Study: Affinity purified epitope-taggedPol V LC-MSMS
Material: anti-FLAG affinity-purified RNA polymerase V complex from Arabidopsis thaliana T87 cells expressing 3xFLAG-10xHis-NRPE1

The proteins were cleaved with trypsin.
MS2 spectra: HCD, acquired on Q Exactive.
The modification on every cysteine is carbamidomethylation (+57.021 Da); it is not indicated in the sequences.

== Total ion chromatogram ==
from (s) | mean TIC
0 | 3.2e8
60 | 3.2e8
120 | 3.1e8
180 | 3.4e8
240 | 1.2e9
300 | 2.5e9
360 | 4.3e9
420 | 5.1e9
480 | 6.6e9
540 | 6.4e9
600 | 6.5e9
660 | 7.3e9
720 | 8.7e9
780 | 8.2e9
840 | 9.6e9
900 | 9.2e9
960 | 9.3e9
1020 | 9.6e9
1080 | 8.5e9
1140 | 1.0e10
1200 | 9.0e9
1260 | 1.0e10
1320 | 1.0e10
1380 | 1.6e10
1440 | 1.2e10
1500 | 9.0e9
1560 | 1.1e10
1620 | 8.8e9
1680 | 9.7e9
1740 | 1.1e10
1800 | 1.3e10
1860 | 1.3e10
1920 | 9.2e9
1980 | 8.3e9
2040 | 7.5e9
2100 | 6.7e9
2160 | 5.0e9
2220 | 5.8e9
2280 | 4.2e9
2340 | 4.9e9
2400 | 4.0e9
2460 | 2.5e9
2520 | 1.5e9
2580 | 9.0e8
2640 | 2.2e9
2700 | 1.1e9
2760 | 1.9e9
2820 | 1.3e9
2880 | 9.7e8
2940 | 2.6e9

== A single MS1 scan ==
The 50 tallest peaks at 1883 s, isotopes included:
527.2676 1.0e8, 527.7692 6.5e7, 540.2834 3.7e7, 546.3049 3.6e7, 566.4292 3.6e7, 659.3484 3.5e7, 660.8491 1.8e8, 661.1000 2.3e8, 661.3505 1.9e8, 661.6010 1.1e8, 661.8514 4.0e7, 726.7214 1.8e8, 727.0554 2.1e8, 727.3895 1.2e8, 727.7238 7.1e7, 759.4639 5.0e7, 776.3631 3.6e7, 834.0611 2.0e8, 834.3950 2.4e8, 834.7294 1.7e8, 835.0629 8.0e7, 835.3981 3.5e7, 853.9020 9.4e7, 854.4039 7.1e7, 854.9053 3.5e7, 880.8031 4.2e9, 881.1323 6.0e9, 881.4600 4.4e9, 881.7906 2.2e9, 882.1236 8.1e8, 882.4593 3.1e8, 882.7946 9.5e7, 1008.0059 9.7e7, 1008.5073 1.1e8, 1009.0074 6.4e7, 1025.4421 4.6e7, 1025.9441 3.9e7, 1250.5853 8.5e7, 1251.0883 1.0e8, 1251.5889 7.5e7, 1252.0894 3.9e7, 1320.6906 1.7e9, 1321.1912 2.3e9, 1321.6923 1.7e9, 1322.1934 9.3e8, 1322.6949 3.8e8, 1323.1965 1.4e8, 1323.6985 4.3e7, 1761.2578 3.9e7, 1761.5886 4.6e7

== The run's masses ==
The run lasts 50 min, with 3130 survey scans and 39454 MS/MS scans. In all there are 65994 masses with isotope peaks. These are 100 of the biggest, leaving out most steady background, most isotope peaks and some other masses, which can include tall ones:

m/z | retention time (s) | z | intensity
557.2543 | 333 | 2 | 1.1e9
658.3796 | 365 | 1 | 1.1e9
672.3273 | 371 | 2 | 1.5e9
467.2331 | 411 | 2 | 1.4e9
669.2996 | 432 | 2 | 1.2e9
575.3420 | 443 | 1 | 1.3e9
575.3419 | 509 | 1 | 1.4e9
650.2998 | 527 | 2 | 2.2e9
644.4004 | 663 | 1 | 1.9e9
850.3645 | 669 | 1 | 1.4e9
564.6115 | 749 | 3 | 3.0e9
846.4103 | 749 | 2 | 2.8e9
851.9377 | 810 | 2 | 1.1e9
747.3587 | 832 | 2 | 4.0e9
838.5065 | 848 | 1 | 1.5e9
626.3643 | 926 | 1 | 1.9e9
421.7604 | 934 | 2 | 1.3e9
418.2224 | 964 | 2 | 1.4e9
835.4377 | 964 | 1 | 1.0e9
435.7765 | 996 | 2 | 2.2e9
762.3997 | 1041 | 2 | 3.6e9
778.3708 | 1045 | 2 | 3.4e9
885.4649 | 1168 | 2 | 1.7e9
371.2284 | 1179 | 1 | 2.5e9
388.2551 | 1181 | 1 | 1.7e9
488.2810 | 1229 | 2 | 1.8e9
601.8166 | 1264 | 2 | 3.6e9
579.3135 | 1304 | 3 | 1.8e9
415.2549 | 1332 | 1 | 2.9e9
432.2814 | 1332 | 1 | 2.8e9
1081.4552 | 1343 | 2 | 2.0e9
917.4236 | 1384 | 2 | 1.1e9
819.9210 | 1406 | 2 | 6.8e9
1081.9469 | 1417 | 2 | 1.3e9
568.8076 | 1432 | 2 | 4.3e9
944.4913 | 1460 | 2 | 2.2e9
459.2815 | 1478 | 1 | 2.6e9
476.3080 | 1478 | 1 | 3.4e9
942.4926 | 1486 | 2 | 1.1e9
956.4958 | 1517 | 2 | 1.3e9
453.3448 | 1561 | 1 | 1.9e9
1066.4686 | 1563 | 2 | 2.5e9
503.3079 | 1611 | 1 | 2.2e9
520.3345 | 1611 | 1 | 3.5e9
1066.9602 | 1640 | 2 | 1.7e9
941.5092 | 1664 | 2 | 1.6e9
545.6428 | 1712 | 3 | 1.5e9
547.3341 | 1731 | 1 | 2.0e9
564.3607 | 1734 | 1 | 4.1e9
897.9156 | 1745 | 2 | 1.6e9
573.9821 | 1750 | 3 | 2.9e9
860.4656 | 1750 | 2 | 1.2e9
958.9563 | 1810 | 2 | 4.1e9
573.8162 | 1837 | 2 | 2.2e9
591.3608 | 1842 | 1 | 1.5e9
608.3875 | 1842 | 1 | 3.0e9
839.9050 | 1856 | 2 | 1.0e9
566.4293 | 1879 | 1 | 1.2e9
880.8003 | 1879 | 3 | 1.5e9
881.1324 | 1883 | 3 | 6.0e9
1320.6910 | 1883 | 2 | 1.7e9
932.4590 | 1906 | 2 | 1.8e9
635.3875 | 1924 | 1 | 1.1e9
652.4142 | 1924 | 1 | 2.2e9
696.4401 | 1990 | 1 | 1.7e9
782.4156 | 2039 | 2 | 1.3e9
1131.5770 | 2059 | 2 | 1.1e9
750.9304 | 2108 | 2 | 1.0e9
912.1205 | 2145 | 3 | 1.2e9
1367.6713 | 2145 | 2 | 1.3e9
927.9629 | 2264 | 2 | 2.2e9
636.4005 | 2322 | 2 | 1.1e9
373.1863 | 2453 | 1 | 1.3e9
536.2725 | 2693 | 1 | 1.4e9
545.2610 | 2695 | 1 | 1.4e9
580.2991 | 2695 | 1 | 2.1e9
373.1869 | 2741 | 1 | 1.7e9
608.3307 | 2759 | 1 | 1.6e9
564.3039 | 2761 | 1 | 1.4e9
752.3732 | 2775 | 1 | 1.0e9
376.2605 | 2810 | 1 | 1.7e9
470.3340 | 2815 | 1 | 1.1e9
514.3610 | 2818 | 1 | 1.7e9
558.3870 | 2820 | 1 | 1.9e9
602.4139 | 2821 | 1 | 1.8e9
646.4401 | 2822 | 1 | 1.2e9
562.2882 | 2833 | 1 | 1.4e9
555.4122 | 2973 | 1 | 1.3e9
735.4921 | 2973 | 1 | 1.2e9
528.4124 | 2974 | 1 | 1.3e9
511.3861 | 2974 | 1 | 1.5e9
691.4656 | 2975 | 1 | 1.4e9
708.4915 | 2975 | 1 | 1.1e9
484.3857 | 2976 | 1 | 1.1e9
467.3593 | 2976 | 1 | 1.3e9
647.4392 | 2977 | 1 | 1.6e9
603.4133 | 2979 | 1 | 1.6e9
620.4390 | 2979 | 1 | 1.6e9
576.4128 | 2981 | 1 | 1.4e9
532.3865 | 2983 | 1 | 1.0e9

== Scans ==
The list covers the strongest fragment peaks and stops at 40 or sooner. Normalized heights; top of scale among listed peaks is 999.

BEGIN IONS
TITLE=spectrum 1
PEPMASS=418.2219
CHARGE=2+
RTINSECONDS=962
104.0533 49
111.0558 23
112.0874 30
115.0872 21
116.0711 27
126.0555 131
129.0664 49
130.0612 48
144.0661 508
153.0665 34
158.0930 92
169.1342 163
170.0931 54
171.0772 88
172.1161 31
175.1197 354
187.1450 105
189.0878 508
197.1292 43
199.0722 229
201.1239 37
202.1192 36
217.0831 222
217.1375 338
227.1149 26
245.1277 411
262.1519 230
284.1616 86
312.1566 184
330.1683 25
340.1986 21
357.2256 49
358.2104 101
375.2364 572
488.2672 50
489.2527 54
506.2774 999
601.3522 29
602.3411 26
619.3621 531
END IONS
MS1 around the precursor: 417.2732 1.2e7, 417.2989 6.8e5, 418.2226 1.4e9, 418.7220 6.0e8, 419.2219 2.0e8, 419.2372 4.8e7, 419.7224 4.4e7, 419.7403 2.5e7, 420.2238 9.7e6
Peak labels: 104.05 imm(M); 112.09 imm(R-NH3); 158.09 y1-NH3; 175.12 y1; 189.09 a2; 199.07 b2-H2O; 201.12 int IS; 217.08 b2; 245.13 y2-NH3; 262.15 y2; 312.16 b3-H2O; 330.17 b3; 357.23 y3-H2O; 358.21 y3-NH3; 375.24 y3; 488.27 y4-H2O; 489.25 y4-NH3; 506.28 y4; 601.35 y5-H2O; 602.34 y5-NH3; 619.36 y5
Likeliest peptide: DTLMISR
Certainty: probable, 95%
Next best: nothing close

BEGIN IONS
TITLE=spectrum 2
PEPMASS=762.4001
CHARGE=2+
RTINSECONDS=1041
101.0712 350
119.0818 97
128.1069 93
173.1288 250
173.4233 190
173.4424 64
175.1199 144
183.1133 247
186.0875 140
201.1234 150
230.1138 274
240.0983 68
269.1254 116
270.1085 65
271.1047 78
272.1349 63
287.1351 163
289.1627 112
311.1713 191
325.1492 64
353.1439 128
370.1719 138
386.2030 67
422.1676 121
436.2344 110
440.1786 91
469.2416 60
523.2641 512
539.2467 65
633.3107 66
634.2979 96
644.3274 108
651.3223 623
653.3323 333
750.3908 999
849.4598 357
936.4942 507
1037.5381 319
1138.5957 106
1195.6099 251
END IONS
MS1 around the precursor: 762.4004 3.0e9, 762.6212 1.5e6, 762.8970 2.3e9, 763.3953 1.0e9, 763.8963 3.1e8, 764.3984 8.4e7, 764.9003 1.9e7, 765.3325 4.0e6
Peak labels: 101.07 imm(Q); 173.13 a2; 175.12 y1; 183.11 b2-H2O; 186.09 int QG; 201.12 b2; 230.11 int TQ; 269.13 int TQG-H2O; 272.13 y2-NH3; 287.14 int TQG; 289.16 y2; 311.17 b3-H2O; 386.20 b4; 436.23 y3; 469.24 b5-H2O; 523.26 y4; 633.31 y5-H2O; 634.30 y5-NH3; 651.32 y5; 653.33 y12-H2O^2; 750.39 y6; 849.46 y7; 936.49 y8; 1037.54 y9; 1138.60 y10; 1195.61 y11
Likeliest peptide: VTQGTTSVVQSFNR
Certainty: secure, 99%
Next best: nothing close

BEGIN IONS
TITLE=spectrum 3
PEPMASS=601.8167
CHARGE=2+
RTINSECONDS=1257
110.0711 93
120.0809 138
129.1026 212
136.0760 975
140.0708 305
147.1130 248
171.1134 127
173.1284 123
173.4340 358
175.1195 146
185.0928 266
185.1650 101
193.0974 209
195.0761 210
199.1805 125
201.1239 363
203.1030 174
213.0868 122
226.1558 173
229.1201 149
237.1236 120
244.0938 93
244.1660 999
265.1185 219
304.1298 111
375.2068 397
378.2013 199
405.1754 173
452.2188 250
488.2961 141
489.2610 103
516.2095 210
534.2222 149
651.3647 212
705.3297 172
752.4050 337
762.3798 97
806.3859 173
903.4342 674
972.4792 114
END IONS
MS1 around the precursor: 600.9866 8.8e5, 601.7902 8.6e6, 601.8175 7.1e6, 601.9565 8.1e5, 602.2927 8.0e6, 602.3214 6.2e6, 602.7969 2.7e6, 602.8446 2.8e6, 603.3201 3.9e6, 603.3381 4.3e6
Peak labels: 173.13 a2; 175.12 y1; 201.12 b2; 452.22 y7^2; 489.26 y3; 705.33 y5; 806.39 y6; 903.43 y7
Likeliest peptide: LSVPTSEWQR
Certainty: secure, 99%
Next best: nothing close

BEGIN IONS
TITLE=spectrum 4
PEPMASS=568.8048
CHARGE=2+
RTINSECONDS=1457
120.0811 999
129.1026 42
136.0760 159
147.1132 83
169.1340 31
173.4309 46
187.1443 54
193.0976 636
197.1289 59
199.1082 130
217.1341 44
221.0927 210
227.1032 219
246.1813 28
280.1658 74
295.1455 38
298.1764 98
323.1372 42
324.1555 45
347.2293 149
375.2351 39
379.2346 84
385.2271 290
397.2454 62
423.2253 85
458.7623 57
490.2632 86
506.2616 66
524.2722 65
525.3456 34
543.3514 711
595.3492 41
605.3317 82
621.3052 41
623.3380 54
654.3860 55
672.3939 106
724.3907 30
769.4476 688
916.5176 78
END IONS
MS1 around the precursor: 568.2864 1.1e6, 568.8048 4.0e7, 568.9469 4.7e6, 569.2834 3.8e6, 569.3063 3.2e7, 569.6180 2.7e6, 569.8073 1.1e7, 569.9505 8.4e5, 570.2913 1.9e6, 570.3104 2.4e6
Peak labels: 120.08 imm(F); 129.10 y1-H2O; 136.08 imm(Y); 147.11 y1; 169.13 int PV-CO; 193.10 a2; 197.13 int PV; 199.11 int PE-CO; 221.09 b2; 227.10 int PE; 246.18 y2; 280.17 int PVT-H2O; 298.18 int PVT; 324.16 int PEP; 347.23 y3; 385.23 y7^2; 397.25 int PVTV; 423.23 int PEPV; 458.76 y8^2; 524.27 int PEPVT; 525.35 y5-H2O; 543.35 y5; 623.34 int PEPVTV; 654.39 y6-H2O; 672.39 y6; 769.45 y7; 916.52 y8
Likeliest peptide: GYFPEPVTVK
Certainty: secure, 99%
Next best: nothing close

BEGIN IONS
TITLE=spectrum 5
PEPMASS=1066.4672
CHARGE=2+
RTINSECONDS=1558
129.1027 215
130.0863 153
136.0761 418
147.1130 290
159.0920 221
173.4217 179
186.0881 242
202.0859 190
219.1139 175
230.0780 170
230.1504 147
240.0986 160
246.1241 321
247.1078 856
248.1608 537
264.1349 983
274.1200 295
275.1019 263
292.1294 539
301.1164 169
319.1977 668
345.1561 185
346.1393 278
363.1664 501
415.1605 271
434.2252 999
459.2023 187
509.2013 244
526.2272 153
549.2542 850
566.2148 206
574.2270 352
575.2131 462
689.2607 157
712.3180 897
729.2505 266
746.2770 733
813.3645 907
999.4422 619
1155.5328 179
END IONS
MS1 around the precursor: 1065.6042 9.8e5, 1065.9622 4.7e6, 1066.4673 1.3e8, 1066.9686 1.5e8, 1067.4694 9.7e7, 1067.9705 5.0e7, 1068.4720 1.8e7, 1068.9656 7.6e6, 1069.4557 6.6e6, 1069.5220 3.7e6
Peak labels: 129.10 y1-H2O; 130.09 y1-NH3; 136.08 imm(Y); 147.11 y1; 159.09 imm(W); 186.09 int AN; 230.08 int ND; 230.15 y2-H2O; 248.16 y2; 264.13 a2; 274.12 b2-H2O; 275.10 b2-NH3; 292.13 b2; 301.12 int AND; 319.20 y3; 345.16 b3-H2O; 346.14 b3-NH3; 363.17 b3; 415.16 int ANDN; 434.23 y4; 459.20 b4-H2O; 549.25 y5; 574.23 b5-H2O; 575.21 b5-NH3; 712.32 y6; 746.28 b7-NH3; 813.36 y7; 999.44 y8; 1155.53 y10
Likeliest peptide: QYANDNGVDGVWTYDDATK
Certainty: secure, 99%
Next best: nothing close

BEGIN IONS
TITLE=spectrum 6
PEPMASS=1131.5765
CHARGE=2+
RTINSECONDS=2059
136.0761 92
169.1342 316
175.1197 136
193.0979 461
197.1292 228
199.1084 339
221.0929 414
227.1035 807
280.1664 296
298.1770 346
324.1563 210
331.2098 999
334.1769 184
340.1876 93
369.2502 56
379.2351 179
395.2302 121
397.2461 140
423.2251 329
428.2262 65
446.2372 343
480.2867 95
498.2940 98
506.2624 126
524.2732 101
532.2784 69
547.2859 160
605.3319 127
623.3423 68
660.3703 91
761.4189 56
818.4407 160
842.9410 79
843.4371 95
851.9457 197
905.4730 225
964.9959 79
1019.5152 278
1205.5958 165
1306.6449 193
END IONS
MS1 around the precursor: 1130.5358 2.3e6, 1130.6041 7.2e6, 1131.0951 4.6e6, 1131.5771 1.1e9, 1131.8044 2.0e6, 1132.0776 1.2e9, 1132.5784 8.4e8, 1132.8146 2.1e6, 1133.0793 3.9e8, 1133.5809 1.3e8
Peak labels: 136.08 imm(Y); 169.13 int PV-CO; 175.12 y1; 193.10 a2; 197.13 int PV; 199.11 int PE-CO; 221.09 b2; 227.10 int PE; 280.17 int PVT-H2O; 298.18 int PVT; 324.16 int PEP; 331.21 y3; 334.18 b3; 340.19 int LPE; 397.25 int PVTV; 423.23 int PEPV; 428.23 y4-H2O; 446.24 y4; 498.29 int PVTVT; 524.27 int PEPVT; 547.29 y5; 623.34 int PEPVTV; 660.37 y6; 761.42 y7; 818.44 y8; 842.94 y16-H2O^2; 843.44 y16-NH3^2; 851.95 y16^2; 905.47 y9; 965.00 y18^2; 1019.52 y10; 1205.60 y11; 1306.64 y12
Likeliest peptide: GYLPEPVTVTWNSGTLTN(deam)GVR
Certainty: secure, 99%
Next best: nothing close

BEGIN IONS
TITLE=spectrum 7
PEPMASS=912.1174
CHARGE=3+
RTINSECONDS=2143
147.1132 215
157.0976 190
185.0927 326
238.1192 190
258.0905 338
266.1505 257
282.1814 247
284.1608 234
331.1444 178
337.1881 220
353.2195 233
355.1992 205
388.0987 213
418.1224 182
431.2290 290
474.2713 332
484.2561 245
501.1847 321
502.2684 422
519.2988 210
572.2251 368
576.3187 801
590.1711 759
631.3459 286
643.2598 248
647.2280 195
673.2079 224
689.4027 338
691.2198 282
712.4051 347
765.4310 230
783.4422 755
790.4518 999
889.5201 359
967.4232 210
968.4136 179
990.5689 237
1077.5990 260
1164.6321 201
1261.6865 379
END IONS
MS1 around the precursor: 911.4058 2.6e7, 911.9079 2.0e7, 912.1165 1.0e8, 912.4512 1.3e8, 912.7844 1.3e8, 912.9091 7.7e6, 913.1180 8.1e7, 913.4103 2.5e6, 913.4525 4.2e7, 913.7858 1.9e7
Peak labels: 147.11 y1; 157.10 int PS-CO; 185.09 int PS; 238.12 b3-H2O; 258.09 int PC; 266.15 int PSV-H2O; 282.18 int PLA; 284.16 int PSV; 331.14 int LGC; 337.19 b4-H2O; 355.20 b4; 418.12 int PCC; 431.23 int PSVF; 474.27 a5; 484.26 b5-H2O; 502.27 b5; 519.30 y4; 576.32 y5; 590.17 int PCCGD; 631.35 y12^2; 689.40 y6; 691.22 int PCCGDT; 712.41 b7; 765.43 b8-H2O; 783.44 b8; 790.45 y7; 889.52 y8; 990.57 y9; 1077.60 y10; 1164.63 y11; 1261.69 y12
Likeliest peptide: APSVFPLAPCCGDTPSSTVTLGCLVK
Certainty: secure, 99%
Next best: nothing close

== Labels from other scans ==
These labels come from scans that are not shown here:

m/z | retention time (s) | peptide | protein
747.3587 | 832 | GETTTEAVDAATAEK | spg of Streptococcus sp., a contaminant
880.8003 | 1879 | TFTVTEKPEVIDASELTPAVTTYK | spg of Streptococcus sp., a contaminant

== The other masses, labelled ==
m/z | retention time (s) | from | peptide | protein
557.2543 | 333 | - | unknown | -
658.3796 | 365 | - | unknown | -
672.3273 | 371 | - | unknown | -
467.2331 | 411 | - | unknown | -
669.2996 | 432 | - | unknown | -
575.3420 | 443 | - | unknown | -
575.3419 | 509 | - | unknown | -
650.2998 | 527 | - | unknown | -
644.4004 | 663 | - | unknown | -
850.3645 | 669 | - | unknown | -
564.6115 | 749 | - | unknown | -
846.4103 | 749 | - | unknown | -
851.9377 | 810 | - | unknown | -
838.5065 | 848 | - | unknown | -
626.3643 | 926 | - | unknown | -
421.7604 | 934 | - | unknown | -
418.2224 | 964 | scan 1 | DTLMISR | -
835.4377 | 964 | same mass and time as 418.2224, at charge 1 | DTLMISR | -
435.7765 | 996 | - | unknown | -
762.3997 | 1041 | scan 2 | VTQGTTSVVQSFNR | -
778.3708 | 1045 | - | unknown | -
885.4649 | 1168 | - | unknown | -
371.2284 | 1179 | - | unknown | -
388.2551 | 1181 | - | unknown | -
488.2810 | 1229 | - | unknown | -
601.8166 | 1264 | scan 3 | LSVPTSEWQR | -
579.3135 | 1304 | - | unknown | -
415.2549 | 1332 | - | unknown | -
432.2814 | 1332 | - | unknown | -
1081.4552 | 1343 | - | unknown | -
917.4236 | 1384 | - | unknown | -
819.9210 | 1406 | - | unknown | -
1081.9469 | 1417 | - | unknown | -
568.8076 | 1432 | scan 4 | GYFPEPVTVK | -
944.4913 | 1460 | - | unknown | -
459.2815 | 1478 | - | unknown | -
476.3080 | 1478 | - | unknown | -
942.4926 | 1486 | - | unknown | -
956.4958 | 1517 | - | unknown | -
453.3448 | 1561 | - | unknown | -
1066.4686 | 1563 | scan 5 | QYANDNGVDGVWTYDDATK | spg of Streptococcus sp., a contaminant
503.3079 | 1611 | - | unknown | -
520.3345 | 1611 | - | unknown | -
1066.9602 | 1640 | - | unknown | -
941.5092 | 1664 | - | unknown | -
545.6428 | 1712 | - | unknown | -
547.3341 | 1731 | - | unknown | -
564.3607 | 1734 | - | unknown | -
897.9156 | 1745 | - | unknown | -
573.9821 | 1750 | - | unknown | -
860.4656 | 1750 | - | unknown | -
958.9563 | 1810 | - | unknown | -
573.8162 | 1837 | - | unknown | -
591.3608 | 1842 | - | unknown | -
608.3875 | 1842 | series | likely a PEG-type polymer or detergent, one of a series 44.026 Da apart in neutral mass | -
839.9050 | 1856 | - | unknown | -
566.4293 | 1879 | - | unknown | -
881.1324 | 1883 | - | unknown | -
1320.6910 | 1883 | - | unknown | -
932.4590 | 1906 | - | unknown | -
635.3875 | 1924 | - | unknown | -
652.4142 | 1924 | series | likely a PEG-type polymer or detergent, one of a series 44.026 Da apart in neutral mass | -
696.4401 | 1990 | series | likely a PEG-type polymer or detergent, one of a series 44.026 Da apart in neutral mass | -
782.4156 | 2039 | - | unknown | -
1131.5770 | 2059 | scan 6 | GYLPEPVTVTWNSGTLTN(deam)GVR | -
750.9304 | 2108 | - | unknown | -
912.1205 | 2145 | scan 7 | APSVFPLAPCCGDTPSSTVTLGCLVK | -
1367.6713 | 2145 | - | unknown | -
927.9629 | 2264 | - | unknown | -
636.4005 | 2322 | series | likely a PEG-type polymer or detergent, one of a series 44.026 Da apart in neutral mass | -
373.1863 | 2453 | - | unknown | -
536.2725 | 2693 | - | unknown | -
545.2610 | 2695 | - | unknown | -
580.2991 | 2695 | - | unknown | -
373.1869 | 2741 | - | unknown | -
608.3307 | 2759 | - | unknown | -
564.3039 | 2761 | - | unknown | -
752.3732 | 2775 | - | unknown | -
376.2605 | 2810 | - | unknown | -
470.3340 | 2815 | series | likely a PEG-type polymer or detergent, one of a series 44.026 Da apart in neutral mass | -
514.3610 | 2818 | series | likely a PEG-type polymer or detergent, one of a series 44.026 Da apart in neutral mass | -
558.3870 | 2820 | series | likely a PEG-type polymer or detergent, one of a series 44.026 Da apart in neutral mass | -
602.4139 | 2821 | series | likely a PEG-type polymer or detergent, one of a series 44.026 Da apart in neutral mass | -
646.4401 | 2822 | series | likely a PEG-type polymer or detergent, one of a series 44.026 Da apart in neutral mass | -
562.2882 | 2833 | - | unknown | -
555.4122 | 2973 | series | likely a PEG-type polymer or detergent, one of a series 44.026 Da apart in neutral mass | -
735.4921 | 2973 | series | likely a PEG-type polymer or detergent, one of a series 44.026 Da apart in neutral mass | -
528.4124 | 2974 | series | likely a PEG-type polymer or detergent, one of a series 44.026 Da apart in neutral mass | -
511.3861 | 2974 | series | likely a PEG-type polymer or detergent, one of a series 44.026 Da apart in neutral mass | -
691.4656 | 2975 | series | likely a PEG-type polymer or detergent, one of a series 44.026 Da apart in neutral mass | -
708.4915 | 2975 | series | likely a PEG-type polymer or detergent, one of a series 44.026 Da apart in neutral mass | -
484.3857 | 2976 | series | likely a PEG-type polymer or detergent, one of a series 44.026 Da apart in neutral mass | -
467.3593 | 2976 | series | likely a PEG-type polymer or detergent, one of a series 44.026 Da apart in neutral mass | -
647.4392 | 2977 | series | likely a PEG-type polymer or detergent, one of a series 44.026 Da apart in neutral mass | -
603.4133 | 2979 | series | likely a PEG-type polymer or detergent, one of a series 44.026 Da apart in neutral mass | -
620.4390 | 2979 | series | likely a PEG-type polymer or detergent, one of a series 44.026 Da apart in neutral mass | -
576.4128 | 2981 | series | likely a PEG-type polymer or detergent, one of a series 44.026 Da apart in neutral mass | -
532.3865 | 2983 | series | likely a PEG-type polymer or detergent, one of a series 44.026 Da apart in neutral mass | -

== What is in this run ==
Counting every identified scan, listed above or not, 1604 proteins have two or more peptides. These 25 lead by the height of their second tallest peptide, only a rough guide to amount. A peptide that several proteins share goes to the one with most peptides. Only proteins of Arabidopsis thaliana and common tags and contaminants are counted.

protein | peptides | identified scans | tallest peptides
Immunoglobulin G-binding protein G (spg, P06654, Streptococcus sp.), a common contaminant | 34 | 64 | 4.0e9 2.5e9 1.5e9
Elongation factor 1-alpha 1 (A1, P0DH99) | 57 | 69 | 2.0e9 1.1e9 7.2e8
Trypsin (P00761, Sus scrofa), a common contaminant | 20 | 28 | 1.6e9 9.2e8 4.6e8
Serine/arginine-rich splicing factor RS41 (RS41, P92966) | 47 | 56 | 1.0e9 6.8e8 6.1e8
Keratin, type II cytoskeletal 1 (KRT1, P04264, Homo sapiens), a common contaminant | 44 | 58 | 8.4e8 6.1e8 5.4e8
Large ribosomal subunit protein uL10y (RPP0B, Q42112) | 23 | 24 | 6.3e8 6.1e8 2.4e8
Heat shock 70 kDa protein 10, mitochondrial (HSP70-10, Q9LDZ0) | 37 | 46 | 6.0e8 5.8e8 3.1e8
Large ribosomal subunit protein uL11z (RPL12A, P50883) (or a close relative) | 9 | 12 | 7.7e8 5.8e8 9.8e7
Tubulin alpha-5 chain (TUBA5, B9DHQ0) | 39 | 45 | 7.8e8 5.6e8 5.4e8
DNA-directed RNA polymerase V subunit 1 (NRPE1, Q5D869) | 106 | 126 | 7.1e8 5.5e8 4.1e8
Glyceraldehyde-3-phosphate dehydrogenase GAPC2, cytosolic (GAPC2, Q9FX54) | 49 | 58 | 7.8e8 5.4e8 4.8e8
Actin-7 (ACT7, P53492) | 37 | 47 | 8.6e8 5.1e8 4.9e8
Protein RISC-INTERACTING CLEARING 3'-5' EXORIBONUCLEASE 1 (RICE1, Q9SF21) | 21 | 25 | 8.0e8 5.1e8 4.7e8
Elongation factor 2 (LOS1, Q9ASR1) | 66 | 77 | 5.8e8 5.0e8 3.9e8
Histone deacetylase HDT2 (HDT2, Q56WH4) | 23 | 29 | 5.6e8 4.8e8 3.6e8
Nodulin-related protein 1 (NRP1, Q9ZQ80) | 13 | 16 | 9.1e8 4.6e8 3.7e8
Heat shock 70 kDa protein 1 (HSP70-1, P22953) | 57 | 72 | 5.2e8 4.0e8 3.5e8
ATP synthase subunit beta-1, mitochondrial (At5g08670, P83483) (or a close relative) | 41 | 49 | 4.7e8 3.8e8 3.7e8
rRNA 2'-O-methyltransferase fibrillarin 1 (FIB1, Q9FEF8) | 21 | 23 | 5.8e8 3.7e8 1.7e8
Bifunctional enolase 2/transcriptional activator (ENO2, P25696) | 36 | 45 | 5.9e8 3.6e8 2.1e8
Protein TEEBE (TEB, O22940) | 20 | 21 | 4.1e8 3.6e8 2.1e8
Mitochondrial outer membrane protein porin 3 (VDAC3, Q9SMX3) | 15 | 17 | 4.0e8 3.6e8 2.6e8
hypothetical protein (AT9943_LOCUS19623, A0A7G2FBV7) | 19 | 19 | 3.5e8 3.5e8 2.5e8
DNA-directed RNA polymerases IV and V subunit 2 (NRPD2, Q9LK40) | 95 | 110 | 3.2e8 3.2e8 2.6e8
Adenosylhomocysteinase 1 (SAHH1, O23255) | 29 | 33 | 4.1e8 3.2e8 2.9e8